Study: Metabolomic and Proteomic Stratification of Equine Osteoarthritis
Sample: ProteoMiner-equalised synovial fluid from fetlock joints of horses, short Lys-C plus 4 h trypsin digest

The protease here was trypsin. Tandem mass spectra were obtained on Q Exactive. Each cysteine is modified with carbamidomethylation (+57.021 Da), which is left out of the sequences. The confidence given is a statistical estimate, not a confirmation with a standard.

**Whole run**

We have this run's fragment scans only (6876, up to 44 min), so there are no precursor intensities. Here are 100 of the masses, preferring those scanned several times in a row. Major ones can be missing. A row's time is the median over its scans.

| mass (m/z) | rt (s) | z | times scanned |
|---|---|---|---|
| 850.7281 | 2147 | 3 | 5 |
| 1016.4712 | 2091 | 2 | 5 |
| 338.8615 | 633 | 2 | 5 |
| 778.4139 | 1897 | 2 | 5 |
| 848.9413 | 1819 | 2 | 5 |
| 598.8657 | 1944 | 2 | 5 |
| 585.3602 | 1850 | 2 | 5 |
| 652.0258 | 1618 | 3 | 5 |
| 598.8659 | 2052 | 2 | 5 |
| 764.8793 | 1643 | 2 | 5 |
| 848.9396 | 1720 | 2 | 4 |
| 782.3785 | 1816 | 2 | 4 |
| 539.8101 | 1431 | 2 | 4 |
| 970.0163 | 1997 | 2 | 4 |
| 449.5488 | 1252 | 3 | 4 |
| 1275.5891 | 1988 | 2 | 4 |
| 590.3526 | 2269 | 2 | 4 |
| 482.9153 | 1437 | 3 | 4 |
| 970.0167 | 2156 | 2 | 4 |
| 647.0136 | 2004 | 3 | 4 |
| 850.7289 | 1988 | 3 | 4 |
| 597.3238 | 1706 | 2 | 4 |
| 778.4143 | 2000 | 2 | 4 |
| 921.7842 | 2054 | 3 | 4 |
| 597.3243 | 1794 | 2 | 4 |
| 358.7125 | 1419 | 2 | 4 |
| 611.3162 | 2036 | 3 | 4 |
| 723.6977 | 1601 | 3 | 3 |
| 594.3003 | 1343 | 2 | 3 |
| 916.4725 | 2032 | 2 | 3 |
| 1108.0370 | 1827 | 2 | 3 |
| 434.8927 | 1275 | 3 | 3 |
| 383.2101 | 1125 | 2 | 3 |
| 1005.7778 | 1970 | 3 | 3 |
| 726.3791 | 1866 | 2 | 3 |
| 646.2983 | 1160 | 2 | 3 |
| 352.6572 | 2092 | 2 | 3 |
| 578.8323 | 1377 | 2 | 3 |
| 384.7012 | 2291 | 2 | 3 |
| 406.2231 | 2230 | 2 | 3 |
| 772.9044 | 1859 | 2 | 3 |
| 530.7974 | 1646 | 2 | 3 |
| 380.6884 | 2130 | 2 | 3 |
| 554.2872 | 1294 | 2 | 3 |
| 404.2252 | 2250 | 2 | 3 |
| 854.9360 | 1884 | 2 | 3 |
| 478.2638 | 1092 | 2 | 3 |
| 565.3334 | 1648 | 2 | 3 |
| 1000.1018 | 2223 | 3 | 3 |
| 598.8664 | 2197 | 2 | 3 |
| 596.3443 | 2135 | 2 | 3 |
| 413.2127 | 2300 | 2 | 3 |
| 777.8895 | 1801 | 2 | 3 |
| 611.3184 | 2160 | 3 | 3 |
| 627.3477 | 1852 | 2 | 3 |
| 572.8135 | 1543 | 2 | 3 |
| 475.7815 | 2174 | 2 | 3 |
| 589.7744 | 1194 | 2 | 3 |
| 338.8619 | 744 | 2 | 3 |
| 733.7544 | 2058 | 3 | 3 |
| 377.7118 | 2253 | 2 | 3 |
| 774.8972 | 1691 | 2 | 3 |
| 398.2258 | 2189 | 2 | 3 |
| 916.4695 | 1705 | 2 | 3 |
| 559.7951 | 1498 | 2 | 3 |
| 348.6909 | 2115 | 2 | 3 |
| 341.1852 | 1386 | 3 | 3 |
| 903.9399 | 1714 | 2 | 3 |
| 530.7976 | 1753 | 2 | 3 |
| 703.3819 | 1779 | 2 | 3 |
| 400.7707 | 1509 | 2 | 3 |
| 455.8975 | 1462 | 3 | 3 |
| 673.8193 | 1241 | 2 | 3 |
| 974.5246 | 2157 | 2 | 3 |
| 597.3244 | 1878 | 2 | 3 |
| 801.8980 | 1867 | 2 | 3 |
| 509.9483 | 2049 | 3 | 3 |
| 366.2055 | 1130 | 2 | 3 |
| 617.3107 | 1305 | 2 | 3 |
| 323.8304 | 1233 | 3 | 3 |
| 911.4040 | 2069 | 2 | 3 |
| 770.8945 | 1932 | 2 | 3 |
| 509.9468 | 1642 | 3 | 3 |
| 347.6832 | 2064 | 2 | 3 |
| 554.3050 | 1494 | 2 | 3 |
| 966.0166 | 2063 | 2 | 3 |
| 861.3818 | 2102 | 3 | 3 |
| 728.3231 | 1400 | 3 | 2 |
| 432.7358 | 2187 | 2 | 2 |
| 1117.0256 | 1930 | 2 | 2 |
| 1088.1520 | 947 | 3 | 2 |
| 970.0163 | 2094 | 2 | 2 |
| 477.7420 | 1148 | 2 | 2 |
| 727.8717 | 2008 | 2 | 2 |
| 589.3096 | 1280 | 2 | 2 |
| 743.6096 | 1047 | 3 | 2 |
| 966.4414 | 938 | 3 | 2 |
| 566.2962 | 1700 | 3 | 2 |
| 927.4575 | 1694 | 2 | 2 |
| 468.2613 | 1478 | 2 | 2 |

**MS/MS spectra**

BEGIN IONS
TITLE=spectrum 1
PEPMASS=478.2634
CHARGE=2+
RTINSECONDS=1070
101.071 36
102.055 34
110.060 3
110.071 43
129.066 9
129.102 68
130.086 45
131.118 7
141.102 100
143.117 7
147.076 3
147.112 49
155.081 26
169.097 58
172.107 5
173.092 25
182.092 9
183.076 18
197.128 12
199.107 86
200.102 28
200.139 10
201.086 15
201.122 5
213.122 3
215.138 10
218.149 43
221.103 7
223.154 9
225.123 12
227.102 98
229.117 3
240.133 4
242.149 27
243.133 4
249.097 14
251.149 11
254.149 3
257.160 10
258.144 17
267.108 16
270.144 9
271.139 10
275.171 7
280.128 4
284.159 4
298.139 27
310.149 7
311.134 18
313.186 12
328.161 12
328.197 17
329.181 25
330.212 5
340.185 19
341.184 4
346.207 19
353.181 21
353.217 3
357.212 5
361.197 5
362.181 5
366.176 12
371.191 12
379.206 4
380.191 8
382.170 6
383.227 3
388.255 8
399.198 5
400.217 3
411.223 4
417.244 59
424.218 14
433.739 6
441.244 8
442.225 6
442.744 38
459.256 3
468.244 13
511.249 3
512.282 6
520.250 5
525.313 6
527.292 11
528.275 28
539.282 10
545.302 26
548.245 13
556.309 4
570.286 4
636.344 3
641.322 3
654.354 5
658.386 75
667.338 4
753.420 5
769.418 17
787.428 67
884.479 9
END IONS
Sequence: APELQAQAK
Match probability: 99%
Fragment annotation:
141.102 a2
227.102 internal PE
199.107 internal PE-CO
658.386 y6
129.102 y1-H2O
787.428 y7
417.244 y4
169.097 b2
147.112 y1
130.086 y1-NH3
218.149 y2
442.744 y8²⁺
101.071 Imm-Q
102.055 Imm-E
528.275 y5-NH3
200.102 internal QA
242.149 internal LQ
298.139 b3
545.302 y5
329.181 y3-NH3
353.181 internal ELQ-H2O
346.207 y3
340.185 internal PEL
328.197 y3-H2O
769.418 y7-H2O
468.244 internal PELQ
225.123 internal EL-H2O
313.186 internal LQA
371.191 internal ELQ
328.161 internal QAQ
215.138 internal EL-CO
539.282 b5
200.139 y2-H2O
271.139 internal AQA
884.479 y8
270.144 a3
441.244 internal LQAQ
442.225 internal ELQA
433.739 y8-H2O²⁺
172.107 internal QA-CO
399.198 internal QAQA
201.122 y2-NH3
667.338 internal PELQAQ
243.133 internal EL
411.223 b4
280.128 b3-H2O
400.217 y4-NH3
383.227 a4

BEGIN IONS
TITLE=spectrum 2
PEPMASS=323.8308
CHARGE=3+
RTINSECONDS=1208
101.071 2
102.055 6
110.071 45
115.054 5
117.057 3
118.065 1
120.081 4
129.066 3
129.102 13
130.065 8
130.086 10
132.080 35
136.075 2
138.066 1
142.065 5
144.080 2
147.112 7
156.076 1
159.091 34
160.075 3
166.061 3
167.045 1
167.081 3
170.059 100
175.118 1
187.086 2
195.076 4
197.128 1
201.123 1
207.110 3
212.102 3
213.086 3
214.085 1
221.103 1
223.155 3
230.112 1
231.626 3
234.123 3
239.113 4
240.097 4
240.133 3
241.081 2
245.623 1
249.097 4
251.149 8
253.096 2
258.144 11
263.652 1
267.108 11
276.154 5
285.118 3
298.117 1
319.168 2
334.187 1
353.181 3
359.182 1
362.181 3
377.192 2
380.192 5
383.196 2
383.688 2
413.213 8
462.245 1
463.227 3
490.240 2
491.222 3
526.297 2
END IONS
Sequence: WQELHEK
Match probability: 95%
Fragment annotation:
110.071 Imm-H
159.091 Imm-W
129.102 y1-H2O
258.144 y2-H2O
130.086 y1-NH3
413.213 y3
147.112 y1
102.055 Imm-E
276.154 y2
380.192 internal ELH
207.110 y3²⁺
362.181 internal ELH-H2O
101.071 Imm-Q
526.297 y4
319.168 y5-H2O²⁺
383.196 y6-H2O²⁺
383.688 y6-NH3²⁺
263.652 y4²⁺
298.117 b2-NH3

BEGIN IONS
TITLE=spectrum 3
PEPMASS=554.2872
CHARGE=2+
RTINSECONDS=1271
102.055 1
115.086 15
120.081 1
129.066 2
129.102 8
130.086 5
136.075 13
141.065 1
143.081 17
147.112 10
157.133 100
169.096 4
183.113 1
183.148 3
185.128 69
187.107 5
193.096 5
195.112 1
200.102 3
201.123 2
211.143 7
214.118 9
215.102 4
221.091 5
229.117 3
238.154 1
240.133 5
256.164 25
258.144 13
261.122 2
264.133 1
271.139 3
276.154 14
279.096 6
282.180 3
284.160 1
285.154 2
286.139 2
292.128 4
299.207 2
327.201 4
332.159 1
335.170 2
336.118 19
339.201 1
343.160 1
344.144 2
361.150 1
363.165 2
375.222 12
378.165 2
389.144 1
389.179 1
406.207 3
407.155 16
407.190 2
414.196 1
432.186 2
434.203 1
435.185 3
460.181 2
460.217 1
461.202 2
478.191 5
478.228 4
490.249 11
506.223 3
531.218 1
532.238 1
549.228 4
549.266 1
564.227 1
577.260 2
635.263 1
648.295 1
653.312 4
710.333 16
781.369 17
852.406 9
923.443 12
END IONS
Sequence: ALAAAGYDVEK
Match probability: 99%
Fragment annotation:
157.133 a2
185.128 b2
256.164 b3
336.118 internal GYD
781.369 y7
143.081 internal AA
710.333 y6
407.155 internal AGYD
115.086 internal AA-CO
276.154 y2
258.144 y2-H2O
136.075 Imm-Y
375.222 y3
923.443 y9
490.249 y4
147.112 y1
852.406 y8
214.118 internal AAA
129.102 y1-H2O
279.096 internal YD
221.091 internal GY
187.107 internal DV-CO
130.086 y1-NH3
193.096 internal GY-CO
215.102 internal DV
653.312 y5
292.128 internal AGY
327.201 b4
435.185 internal GYDV
200.102 internal AAG
229.117 internal VE
271.139 internal AAAG
299.207 a4
129.066 internal AG
344.144 internal DVE
363.165 internal AAGY
201.123 internal VE-CO
378.165 internal YDV
102.055 Imm-E
238.154 b3-H2O

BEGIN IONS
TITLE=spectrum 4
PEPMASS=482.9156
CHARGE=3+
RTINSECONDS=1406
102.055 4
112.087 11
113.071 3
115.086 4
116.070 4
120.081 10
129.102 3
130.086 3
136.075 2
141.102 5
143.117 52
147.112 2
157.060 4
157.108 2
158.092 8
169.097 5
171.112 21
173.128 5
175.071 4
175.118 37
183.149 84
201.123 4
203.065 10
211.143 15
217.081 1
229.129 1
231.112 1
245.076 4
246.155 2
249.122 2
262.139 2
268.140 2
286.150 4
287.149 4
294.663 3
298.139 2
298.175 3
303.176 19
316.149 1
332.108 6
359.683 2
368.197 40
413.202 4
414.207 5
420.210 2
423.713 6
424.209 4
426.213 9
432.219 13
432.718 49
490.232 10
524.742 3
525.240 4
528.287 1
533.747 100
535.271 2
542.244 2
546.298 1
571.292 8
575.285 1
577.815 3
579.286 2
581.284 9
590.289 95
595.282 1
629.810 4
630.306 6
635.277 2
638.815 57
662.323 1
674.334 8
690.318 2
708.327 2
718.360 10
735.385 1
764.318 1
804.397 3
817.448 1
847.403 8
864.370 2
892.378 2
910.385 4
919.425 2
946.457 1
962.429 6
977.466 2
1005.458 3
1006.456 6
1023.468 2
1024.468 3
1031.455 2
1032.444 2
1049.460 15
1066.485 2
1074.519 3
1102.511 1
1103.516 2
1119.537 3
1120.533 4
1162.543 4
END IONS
Sequence: VAPLSDEFREGAR
Match probability: 99%
Fragment annotation:
533.747 y9²⁺
590.289 y10²⁺
183.149 internal PL-CO
638.815 y11²⁺
143.117 a2
432.718 y7²⁺
368.197 y6²⁺
175.118 y1
171.112 b2
303.176 y3
211.143 internal PL
1049.460 y9-NH3
432.219 y4
112.087 Imm-R-NH3
120.081 Imm-F
718.360 y6-NH3
490.232 y8²⁺
203.065 internal SD
426.213 y11³⁺
581.284 y10-H2O²⁺
674.334 y12²⁺
158.092 y1-NH3
571.292 y5-NH3
847.403 y7-NH3
423.713 y7-H2O²⁺
962.429 y8-NH3
332.108 internal SDE
630.306 y11-NH3²⁺
141.102 internal AP-CO
173.128 internal LS-CO
414.207 y4-H2O
169.097 internal AP
1162.543 y10-NH3
629.810 y11-H2O²⁺
102.055 Imm-E
286.150 y3-NH3
413.202 internal PLSD
175.071 internal SD-CO
525.240 y9-NH3²⁺
424.209 y7-NH3²⁺
245.076 internal DE
201.123 internal LS
298.175 internal PLS
524.742 y9-H2O²⁺
294.663 y5²⁺
298.139 internal LSD-H2O
157.108 y1-H2O
246.155 y2
542.244 internal PLSDE
1066.485 y9
359.683 y6-NH3²⁺
316.149 internal LSD
735.385 y6
217.081 internal DE-CO
229.129 y2-NH3

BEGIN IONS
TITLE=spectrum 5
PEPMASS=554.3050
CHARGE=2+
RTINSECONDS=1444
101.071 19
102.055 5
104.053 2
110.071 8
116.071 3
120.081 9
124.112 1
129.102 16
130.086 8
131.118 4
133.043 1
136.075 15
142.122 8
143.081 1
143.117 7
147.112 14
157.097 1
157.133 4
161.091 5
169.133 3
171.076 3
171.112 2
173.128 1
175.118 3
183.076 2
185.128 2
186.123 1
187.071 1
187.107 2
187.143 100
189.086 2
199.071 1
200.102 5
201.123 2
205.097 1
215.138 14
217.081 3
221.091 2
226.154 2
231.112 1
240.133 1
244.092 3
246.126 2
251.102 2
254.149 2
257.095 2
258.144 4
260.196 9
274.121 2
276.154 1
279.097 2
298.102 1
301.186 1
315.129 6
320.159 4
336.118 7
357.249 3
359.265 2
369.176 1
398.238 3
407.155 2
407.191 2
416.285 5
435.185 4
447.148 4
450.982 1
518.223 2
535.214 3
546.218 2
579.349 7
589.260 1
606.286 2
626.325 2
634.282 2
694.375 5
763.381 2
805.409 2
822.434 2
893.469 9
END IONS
Sequence: TIAQDYGVLK
Match probability: 99%
Fragment annotation:
187.143 a2
101.071 Imm-Q
129.102 y1-H2O
136.075 Imm-Y
215.138 b2
147.112 y1
893.469 y8
260.196 y2
130.086 y1-NH3
579.349 y5
336.118 internal DYG
315.129 internal AQD
416.285 y4
200.102 internal AQ
694.375 y6
435.185 internal DYGV
320.159 internal YGV
157.133 internal IA-CO
244.092 internal QD
251.102 internal DY-CO
822.434 y7
805.409 y7-NH3
279.097 internal DY
221.091 internal YG
359.265 y3
185.128 internal IA
407.155 internal QDY
157.097 internal GV

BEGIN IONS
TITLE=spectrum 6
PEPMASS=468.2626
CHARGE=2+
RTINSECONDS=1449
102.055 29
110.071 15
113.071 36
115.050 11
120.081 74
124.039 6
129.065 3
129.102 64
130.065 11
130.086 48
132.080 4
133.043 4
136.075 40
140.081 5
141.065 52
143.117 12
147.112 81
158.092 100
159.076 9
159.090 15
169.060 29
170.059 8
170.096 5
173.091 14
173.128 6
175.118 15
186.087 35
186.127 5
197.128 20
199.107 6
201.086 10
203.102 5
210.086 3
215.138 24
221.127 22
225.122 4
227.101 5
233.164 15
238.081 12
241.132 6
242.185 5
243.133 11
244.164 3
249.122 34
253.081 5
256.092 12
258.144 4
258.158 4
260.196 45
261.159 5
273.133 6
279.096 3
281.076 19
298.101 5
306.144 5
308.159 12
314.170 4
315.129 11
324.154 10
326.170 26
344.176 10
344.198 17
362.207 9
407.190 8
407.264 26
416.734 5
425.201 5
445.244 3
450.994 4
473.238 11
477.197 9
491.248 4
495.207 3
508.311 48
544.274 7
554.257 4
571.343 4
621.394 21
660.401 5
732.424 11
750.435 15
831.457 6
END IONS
Sequence: NAEITFIK
Match probability: 99%
Fragment annotation:
158.092 a2
147.112 y1
120.081 Imm-F
129.102 y1-H2O
508.311 y4
130.086 y1-NH3
260.196 y2
186.087 b2
249.122 internal TF
102.055 Imm-E
169.060 b2-NH3
407.264 y3
215.138 internal IT
221.127 internal TF-CO
621.394 y5
197.128 internal IT-H2O
344.198 internal ITF-H2O
233.164 internal FI-CO
750.435 y6
173.091 internal AE-CO
732.424 y6-H2O
315.129 b3
243.133 internal EI
201.086 internal AE
362.207 internal ITF
298.101 b3-NH3
242.185 y2-H2O
261.159 internal FI
314.170 internal AEI
491.248 internal EITF
225.122 internal EI-H2O

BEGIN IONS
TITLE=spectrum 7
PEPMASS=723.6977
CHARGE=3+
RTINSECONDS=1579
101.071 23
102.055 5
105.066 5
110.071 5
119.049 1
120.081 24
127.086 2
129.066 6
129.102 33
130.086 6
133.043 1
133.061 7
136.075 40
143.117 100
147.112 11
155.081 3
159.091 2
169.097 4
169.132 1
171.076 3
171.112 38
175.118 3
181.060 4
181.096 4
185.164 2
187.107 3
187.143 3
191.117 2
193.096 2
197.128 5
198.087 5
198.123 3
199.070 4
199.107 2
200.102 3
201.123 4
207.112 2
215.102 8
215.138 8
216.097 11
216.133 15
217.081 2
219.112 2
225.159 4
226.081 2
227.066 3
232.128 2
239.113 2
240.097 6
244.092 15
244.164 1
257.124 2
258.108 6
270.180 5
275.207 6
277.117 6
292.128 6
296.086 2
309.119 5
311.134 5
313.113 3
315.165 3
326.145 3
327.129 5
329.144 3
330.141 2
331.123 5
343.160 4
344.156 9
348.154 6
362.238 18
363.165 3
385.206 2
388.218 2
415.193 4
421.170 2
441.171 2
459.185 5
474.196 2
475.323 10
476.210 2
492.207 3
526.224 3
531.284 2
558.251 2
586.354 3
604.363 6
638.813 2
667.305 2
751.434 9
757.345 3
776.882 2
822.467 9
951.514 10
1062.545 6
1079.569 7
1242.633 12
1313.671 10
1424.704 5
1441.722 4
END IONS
Sequence: GIVDQSQQAYQEAFEISKK
Match probability: 99%
Fragment annotation:
143.117 a2
136.075 Imm-Y
171.112 b2
129.102 y1-H2O
120.081 Imm-F
101.071 Imm-Q
362.238 y3
216.133 internal SK
244.092 internal DQ
1242.633 y10
216.097 internal QS
147.112 y1
475.323 y4
951.514 y8
1313.671 y11
344.156 internal QSQ
822.467 y7
751.434 y6
215.102 internal VD
1079.569 y9
275.207 y2
240.097 internal QE-H2O
604.363 y5
130.086 y1-NH3
1062.545 y9-NH3
258.108 internal QE
348.154 internal EAF
292.128 internal YQ
277.117 internal FE
331.123 internal DQS
198.087 internal QS-H2O
459.185 internal DQSQ
270.180 b3
1424.704 y12-NH3
102.055 Imm-E
311.134 internal QEA-H2O
343.160 internal VDQ
201.123 internal IS
1441.722 y12
415.193 internal SQQA
187.107 internal VD-CO
313.113 internal DQS-H2O
329.144 internal QEA
200.102 internal QA
586.354 y5-H2O
363.165 internal QAY
326.145 internal QSQ-H2O
492.207 internal AYQE
198.123 internal SK-H2O
476.210 internal QEAF
330.141 internal EAF-H2O
385.206 b4
191.117 internal AF-CO
421.170 internal YQE
219.112 internal AF
257.124 internal QQ
531.284 y9-H2O²⁺
776.882 y13-NH3²⁺

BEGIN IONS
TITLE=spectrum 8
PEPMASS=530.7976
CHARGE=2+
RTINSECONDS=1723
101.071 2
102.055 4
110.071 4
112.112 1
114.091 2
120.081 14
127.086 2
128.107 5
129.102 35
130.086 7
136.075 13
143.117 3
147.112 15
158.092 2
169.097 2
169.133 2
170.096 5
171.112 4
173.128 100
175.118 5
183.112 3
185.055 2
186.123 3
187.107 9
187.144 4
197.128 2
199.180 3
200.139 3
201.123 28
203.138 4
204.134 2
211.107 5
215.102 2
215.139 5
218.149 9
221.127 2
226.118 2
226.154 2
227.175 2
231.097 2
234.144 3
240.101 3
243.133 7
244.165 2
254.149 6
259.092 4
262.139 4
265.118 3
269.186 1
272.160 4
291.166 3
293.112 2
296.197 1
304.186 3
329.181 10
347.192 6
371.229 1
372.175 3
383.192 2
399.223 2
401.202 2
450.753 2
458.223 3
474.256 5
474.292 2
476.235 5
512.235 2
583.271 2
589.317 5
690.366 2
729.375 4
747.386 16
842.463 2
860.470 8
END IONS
Sequence: SLLGTLEEAK
Match probability: 99%
Fragment annotation:
173.128 a2
129.102 y1-H2O
201.123 b2
747.386 y7
147.112 y1
329.181 y3-H2O
218.149 y2
860.470 y8
130.086 y1-NH3
243.133 internal LE
254.149 internal LGT-H2O
347.192 y3
476.235 y4
215.139 internal TL
589.317 y5
272.160 internal LGT
729.375 y7-H2O
102.055 Imm-E
171.112 internal LG
187.144 internal TL-CO
259.092 internal EE
199.180 internal LL-CO
372.175 internal LEE
183.112 b2-H2O
143.117 internal LG-CO
200.139 y2-H2O
458.223 y4-H2O
401.202 internal GTLE
690.366 y6
197.128 internal TL-H2O
227.175 internal LL
842.463 y8-H2O
231.097 internal EE-CO
296.197 b3-H2O
371.229 b4

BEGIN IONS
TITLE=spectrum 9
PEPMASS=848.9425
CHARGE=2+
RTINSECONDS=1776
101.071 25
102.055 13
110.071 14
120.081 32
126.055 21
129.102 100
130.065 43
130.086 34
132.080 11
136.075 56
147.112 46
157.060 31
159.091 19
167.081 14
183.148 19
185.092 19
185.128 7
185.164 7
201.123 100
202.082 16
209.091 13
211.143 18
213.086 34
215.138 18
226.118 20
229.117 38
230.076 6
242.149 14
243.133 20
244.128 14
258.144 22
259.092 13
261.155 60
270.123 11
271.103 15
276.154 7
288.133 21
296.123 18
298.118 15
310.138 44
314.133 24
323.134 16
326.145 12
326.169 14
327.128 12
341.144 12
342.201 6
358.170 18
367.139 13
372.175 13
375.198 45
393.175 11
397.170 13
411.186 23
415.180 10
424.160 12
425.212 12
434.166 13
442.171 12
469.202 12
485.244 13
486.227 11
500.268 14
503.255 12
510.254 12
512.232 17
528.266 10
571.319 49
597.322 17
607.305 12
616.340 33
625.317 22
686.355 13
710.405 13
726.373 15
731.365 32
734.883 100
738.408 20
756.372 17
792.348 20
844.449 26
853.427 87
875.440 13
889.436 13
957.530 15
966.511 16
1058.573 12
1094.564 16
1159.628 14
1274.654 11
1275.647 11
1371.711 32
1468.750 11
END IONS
Sequence: DLPPDTTLLDLQNNK
Match probability: 99%
Fragment annotation:
734.883 y13²⁺
129.102 y1-H2O
201.123 a2
853.427 b8
261.155 y2
147.112 y1
375.198 y3
310.138 internal PPD
229.117 b2
213.086 internal PD
130.086 y1-NH3
616.340 y5
1371.711 y12
731.365 y6
844.449 y7
101.071 Imm-Q
314.133 internal PDT
411.186 internal PPDT
625.317 internal PPDTTL
185.092 internal PD-CO
183.148 internal LP-CO
215.138 internal TL
211.143 internal LP
296.123 internal PDT-H2O
358.170 y3-NH3
512.232 internal PPDTT
966.511 b9
726.373 y13-NH3²⁺
957.530 y8
326.169 b3
1159.628 y10
244.128 y2-NH3
242.149 internal LQ
686.355 y12²⁺
485.244 y4-H2O
503.255 y4
1058.573 y9
1275.647 y11 M+1
1468.750 y13
486.227 y4-NH3
1274.654 y11
415.180 internal PDTT
528.266 internal PDTTL
342.201 internal LLD

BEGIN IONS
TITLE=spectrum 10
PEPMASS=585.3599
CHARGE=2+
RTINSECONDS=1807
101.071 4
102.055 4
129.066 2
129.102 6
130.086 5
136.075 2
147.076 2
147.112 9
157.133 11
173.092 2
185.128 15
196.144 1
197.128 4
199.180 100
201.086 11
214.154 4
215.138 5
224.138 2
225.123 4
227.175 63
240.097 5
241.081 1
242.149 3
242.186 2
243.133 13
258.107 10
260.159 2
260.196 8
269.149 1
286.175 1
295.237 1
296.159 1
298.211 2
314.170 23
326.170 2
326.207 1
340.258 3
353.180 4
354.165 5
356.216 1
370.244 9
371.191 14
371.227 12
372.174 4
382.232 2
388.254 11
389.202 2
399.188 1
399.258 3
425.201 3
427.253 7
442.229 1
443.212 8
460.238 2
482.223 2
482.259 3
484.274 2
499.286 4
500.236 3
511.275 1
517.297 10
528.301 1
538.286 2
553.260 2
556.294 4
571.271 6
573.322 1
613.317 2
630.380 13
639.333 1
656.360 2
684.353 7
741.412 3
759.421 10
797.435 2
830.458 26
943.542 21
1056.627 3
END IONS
Sequence: ILLAELEQLK
Match probability: 99%
Fragment annotation:
199.180 a2
227.175 b2
830.458 y7
314.170 internal LAE
943.542 y8
185.128 internal LA
371.191 internal LEQ
243.133 internal EL
630.380 y5
371.227 y3-NH3
201.086 internal AE
157.133 internal LA-CO
388.254 y3
759.421 y6
517.297 y4
258.107 internal EQ
370.244 y3-H2O
147.112 y1
260.196 y2
443.212 internal AELE
427.253 internal LLAE
129.102 y1-H2O
240.097 internal EQ-H2O
354.165 internal ELE-H2O
130.086 y1-NH3
215.138 internal EL-CO
499.286 y4-H2O
101.071 Imm-Q
225.123 internal EL-H2O
214.154 internal QL-CO
102.055 Imm-E
372.174 internal ELE
353.180 internal LEQ-H2O
1056.627 y9
340.258 b3
741.412 y6-H2O
500.236 internal ELEQ
242.149 internal QL
298.211 internal LLA
484.274 internal LEQL
173.092 internal AE-CO
242.186 y2-H2O
296.159 internal LAE-H2O

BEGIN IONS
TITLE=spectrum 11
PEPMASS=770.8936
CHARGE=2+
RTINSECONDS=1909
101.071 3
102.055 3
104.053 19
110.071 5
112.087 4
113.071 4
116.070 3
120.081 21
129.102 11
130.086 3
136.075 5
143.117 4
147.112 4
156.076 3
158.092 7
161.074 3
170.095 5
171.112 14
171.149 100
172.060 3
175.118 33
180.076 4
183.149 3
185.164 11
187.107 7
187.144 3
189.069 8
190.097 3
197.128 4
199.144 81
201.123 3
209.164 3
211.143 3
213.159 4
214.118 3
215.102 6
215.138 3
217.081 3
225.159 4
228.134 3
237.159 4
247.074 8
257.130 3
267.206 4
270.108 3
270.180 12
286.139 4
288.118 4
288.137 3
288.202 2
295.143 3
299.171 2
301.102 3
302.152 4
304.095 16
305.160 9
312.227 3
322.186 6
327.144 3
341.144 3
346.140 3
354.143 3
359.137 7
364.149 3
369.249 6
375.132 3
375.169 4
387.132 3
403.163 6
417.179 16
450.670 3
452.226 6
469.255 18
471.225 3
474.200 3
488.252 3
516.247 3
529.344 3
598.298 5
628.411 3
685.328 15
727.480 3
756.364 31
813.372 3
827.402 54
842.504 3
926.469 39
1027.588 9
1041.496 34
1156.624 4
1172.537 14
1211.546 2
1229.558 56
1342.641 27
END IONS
Sequence: VVIGMDVAASEFFR
Match probability: 99%
Fragment annotation:
171.149 a2
199.144 b2
1229.558 y11
827.402 y7
926.469 y8
1041.496 y9
175.118 y1
756.364 y6
1342.641 y12
120.081 Imm-F
104.053 Imm-M
469.255 y3
417.179 internal IGMD
304.095 internal GMD
685.328 y5
171.112 internal IG
1172.537 y10
270.180 internal VIG
185.164 internal VI-CO
305.160 y2-NH3
189.069 internal GM
247.074 internal MD
158.092 y1-NH3
187.107 internal DV-CO
322.186 y2
369.249 b4
452.226 y3-NH3
403.163 internal GMDV
215.102 internal DV
598.298 y4
213.159 internal VI
286.139 internal DVA
112.087 Imm-R-NH3
288.118 internal ASE
302.152 internal IGM
143.117 internal IG-CO
346.140 internal MDV
312.227 b3
364.149 internal SEF
295.143 internal FF
161.074 internal GM-CO
270.108 internal ASE-H2O
102.055 Imm-E
217.081 internal SE
1211.546 y11-H2O

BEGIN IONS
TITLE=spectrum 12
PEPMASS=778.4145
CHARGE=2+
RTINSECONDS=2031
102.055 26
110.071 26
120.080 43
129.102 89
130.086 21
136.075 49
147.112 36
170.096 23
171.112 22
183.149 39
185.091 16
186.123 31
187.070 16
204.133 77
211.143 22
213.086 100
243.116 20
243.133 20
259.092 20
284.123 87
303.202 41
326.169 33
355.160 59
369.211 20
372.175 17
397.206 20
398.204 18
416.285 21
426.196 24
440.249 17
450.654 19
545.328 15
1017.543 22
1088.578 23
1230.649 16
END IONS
Sequence: LPDAAATELEELVGK
Match probability: 99%
Fragment annotation:
129.102 y1-H2O
284.123 internal PDA
204.133 y2
355.160 internal PDAA
303.202 y3
183.149 a2
147.112 y1
326.169 b3
186.123 y2-H2O
102.055 Imm-E
426.196 internal PDAAA
1088.578 y10
211.143 b2
1017.543 y9
130.086 y1-NH3
416.285 y4
397.206 b4
369.211 a4
372.175 internal ELE
1230.649 y12
545.328 y5

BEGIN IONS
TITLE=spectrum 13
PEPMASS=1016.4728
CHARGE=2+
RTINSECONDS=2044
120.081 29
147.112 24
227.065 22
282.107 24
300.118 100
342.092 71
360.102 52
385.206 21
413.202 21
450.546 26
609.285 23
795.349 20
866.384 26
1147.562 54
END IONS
Sequence: EDDLPSDLPALAADFAEDK
Match probability: 90%
Fragment annotation:
300.118 internal PSD
342.092 b3-H2O
1147.562 y11
360.102 b3
120.081 Imm-F
866.384 y8
282.107 internal PSD-H2O
147.112 y1
609.285 y5
227.065 b2-H2O
413.202 internal DLPS
795.349 y7

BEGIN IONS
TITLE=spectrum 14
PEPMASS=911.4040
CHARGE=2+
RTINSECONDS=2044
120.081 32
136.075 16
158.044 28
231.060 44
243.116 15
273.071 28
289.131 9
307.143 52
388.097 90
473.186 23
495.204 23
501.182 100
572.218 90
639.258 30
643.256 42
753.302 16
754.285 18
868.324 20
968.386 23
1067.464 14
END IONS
Sequence: (+42.01)-DDDIAALVVDNGSGMCK
Match probability: 99%
Fragment annotation:
501.182 b4
572.218 b5
388.097 b3
307.143 y2
231.060 internal DD
643.256 b6
639.258 y6
273.071 b2
158.044 b1
473.186 a4
495.204 y4
868.324 y8
753.302 y7
289.131 y2-H2O

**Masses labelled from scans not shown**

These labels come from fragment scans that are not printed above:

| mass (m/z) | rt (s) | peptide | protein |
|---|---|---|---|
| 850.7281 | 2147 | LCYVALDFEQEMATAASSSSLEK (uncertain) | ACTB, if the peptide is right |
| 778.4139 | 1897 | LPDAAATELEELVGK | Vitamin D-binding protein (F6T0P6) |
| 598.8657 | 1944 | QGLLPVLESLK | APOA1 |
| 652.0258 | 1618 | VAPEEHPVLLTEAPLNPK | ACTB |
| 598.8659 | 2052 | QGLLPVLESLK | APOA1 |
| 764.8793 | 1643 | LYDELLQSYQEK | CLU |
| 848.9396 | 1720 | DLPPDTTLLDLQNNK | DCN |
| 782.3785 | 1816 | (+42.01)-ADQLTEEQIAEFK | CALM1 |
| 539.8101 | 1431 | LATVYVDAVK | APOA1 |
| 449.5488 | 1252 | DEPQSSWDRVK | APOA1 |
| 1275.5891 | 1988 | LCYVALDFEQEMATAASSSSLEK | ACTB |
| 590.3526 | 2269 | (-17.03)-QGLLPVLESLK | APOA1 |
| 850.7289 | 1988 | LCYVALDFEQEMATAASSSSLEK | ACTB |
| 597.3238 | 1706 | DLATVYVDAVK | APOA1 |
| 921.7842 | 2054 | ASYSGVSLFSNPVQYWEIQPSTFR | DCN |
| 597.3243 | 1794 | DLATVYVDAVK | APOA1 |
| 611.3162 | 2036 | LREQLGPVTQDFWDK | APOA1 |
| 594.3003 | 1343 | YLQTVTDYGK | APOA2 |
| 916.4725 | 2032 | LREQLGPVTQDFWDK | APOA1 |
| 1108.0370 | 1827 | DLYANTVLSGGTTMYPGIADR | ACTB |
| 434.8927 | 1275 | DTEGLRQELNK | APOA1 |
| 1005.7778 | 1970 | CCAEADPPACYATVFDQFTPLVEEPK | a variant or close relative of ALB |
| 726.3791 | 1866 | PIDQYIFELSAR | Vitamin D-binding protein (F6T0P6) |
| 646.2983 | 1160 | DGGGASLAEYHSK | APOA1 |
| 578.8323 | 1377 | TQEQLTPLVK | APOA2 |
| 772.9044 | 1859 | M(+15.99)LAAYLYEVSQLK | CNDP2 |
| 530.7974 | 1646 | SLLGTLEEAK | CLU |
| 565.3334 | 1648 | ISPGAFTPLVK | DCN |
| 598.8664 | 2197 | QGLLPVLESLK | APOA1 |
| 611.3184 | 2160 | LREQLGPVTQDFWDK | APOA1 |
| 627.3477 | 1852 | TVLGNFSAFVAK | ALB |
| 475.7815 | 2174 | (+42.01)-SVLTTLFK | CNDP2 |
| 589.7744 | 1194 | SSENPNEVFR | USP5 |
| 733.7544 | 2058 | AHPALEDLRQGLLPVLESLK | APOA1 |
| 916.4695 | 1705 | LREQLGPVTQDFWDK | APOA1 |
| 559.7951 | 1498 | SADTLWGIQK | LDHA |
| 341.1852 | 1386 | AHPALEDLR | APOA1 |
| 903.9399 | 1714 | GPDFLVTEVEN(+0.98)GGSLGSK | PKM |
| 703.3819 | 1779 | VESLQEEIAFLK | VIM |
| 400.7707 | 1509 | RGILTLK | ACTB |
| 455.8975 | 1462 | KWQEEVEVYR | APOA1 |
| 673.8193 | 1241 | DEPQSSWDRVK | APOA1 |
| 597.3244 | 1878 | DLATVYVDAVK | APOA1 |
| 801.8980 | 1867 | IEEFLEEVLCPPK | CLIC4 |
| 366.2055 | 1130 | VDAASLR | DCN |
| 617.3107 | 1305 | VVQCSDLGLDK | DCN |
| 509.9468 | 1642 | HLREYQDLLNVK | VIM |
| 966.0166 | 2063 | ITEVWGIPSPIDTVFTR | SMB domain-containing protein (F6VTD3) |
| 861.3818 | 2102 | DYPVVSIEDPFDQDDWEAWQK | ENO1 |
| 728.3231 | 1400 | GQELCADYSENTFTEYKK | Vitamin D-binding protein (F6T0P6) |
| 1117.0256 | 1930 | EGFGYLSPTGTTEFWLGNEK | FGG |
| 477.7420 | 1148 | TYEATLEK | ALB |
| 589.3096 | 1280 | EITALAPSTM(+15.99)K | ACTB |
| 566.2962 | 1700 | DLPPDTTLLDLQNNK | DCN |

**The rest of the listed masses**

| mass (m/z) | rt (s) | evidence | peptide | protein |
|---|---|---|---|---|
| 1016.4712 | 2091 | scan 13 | EDDLPSDLPALAADFAEDK | ALB |
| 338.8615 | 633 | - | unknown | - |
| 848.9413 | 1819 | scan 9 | DLPPDTTLLDLQNNK | DCN |
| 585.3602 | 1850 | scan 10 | ILLAELEQLK | VIM |
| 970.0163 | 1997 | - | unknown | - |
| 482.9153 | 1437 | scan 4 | VAPLSDEFREGAR | APOA1 |
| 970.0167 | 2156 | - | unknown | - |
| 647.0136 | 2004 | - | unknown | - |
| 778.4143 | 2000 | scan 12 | LPDAAATELEELVGK | Vitamin D-binding protein (F6T0P6) |
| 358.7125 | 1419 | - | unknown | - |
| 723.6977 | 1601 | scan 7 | GIVDQSQQAYQEAFEISKK | YWHAZ |
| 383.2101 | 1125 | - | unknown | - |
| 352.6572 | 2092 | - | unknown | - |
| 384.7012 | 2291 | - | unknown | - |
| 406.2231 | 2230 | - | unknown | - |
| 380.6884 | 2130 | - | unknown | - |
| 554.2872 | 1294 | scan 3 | ALAAAGYDVEK | a variant or close relative of H1-2 |
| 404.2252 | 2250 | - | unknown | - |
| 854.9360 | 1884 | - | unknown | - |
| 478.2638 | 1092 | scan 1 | APELQAQAK | APOA2 |
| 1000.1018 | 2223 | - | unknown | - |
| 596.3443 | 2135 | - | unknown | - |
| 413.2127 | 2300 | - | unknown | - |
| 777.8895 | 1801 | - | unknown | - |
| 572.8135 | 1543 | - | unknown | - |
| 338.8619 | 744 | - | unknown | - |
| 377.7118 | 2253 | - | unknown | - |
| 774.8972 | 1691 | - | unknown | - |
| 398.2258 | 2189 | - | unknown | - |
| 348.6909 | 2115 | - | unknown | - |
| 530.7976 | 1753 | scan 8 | SLLGTLEEAK | CLU |
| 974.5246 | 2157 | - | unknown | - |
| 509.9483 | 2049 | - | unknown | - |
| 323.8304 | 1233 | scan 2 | WQELHEK | APOA1 |
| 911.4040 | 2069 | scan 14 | (+42.01)-DDDIAALVVDNGSGMCK | ACTB |
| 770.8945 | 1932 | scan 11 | VVIGMDVAASEFFR | ENO1 |
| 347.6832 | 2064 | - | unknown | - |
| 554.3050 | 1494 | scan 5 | TIAQDYGVLK | PRDX1 |
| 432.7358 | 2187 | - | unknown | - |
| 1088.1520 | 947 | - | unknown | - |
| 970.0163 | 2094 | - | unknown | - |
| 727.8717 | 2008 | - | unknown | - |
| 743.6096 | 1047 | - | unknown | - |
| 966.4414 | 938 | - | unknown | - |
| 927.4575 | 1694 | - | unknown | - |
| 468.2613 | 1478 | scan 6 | NAEITFIK | Complement C5 (A0A9L0RMF3) |

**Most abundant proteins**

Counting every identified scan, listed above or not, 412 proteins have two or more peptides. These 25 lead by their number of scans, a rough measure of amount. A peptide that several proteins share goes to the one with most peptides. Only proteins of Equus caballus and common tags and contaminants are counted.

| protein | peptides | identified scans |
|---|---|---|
| Apolipoprotein A-I (APOA1, A0A9L0RR06) | 48 | 190 |
| Actin, cytoplasmic 1 (ACTB, P60708) | 33 | 133 |
| Thrombospondin-4 (THBS4, F7E0P3) | 54 | 105 |
| Albumin (ALB, P35747) | 46 | 94 |
| Talin 1 (TLN1, A0A9L0T6A2) | 69 | 79 |
| Vitamin D-binding protein (GC, F6T0P6) | 30 | 72 |
| Decorin (DCN, O46542) | 20 | 70 |
| Clusterin (CLU, Q29482) | 20 | 68 |
| Vimentin (VIM, F7B5C4) | 34 | 63 |
| C4a anaphylatoxin (LOC100059239, A0A9L0R7H5) | 48 | 58 |
| Complement C3 (C3, A0A9L0RG95) | 51 | 57 |
| phosphopyruvate hydratase (ENO1, A0A3Q2IEM4) | 26 | 49 |
| Complement factor H (CFH, F7E3H8) | 37 | 46 |
| Ras GTPase-activating-like protein IQGAP1 (IQGAP1, A0A3Q2HXB2) | 42 | 44 |
| Apolipoprotein A-IV (APOA4, A0A5F5PEE6) | 31 | 44 |
| IQ motif containing GTPase activating protein 2 (IQGAP2, F6V6L8) | 37 | 42 |
| Pyruvate kinase (PKM, A0A3Q2I196) | 26 | 42 |
| Fibronectin (FN1, Q28377) | 34 | 40 |
| Plasminogen (PLG, A0A9L0SQ87) | 32 | 39 |
| Ubiquitin-like modifier-activating enzyme 1 (UBA1, A0A9L0SGW6) | 27 | 36 |
| Fibrinogen gamma chain (FGG, F6W2Y1) | 21 | 36 |
| Cartilage oligomeric matrix protein (COMP, F6U3D3) | 23 | 35 |
| 10-formyltetrahydrofolate dehydrogenase (ALDH1L1, H9H007) | 31 | 33 |
| Gelsolin (GSN, Q28372) | 24 | 33 |
| Cytosolic non-specific dipeptidase (CNDP2, F7B5P1) | 24 | 31 |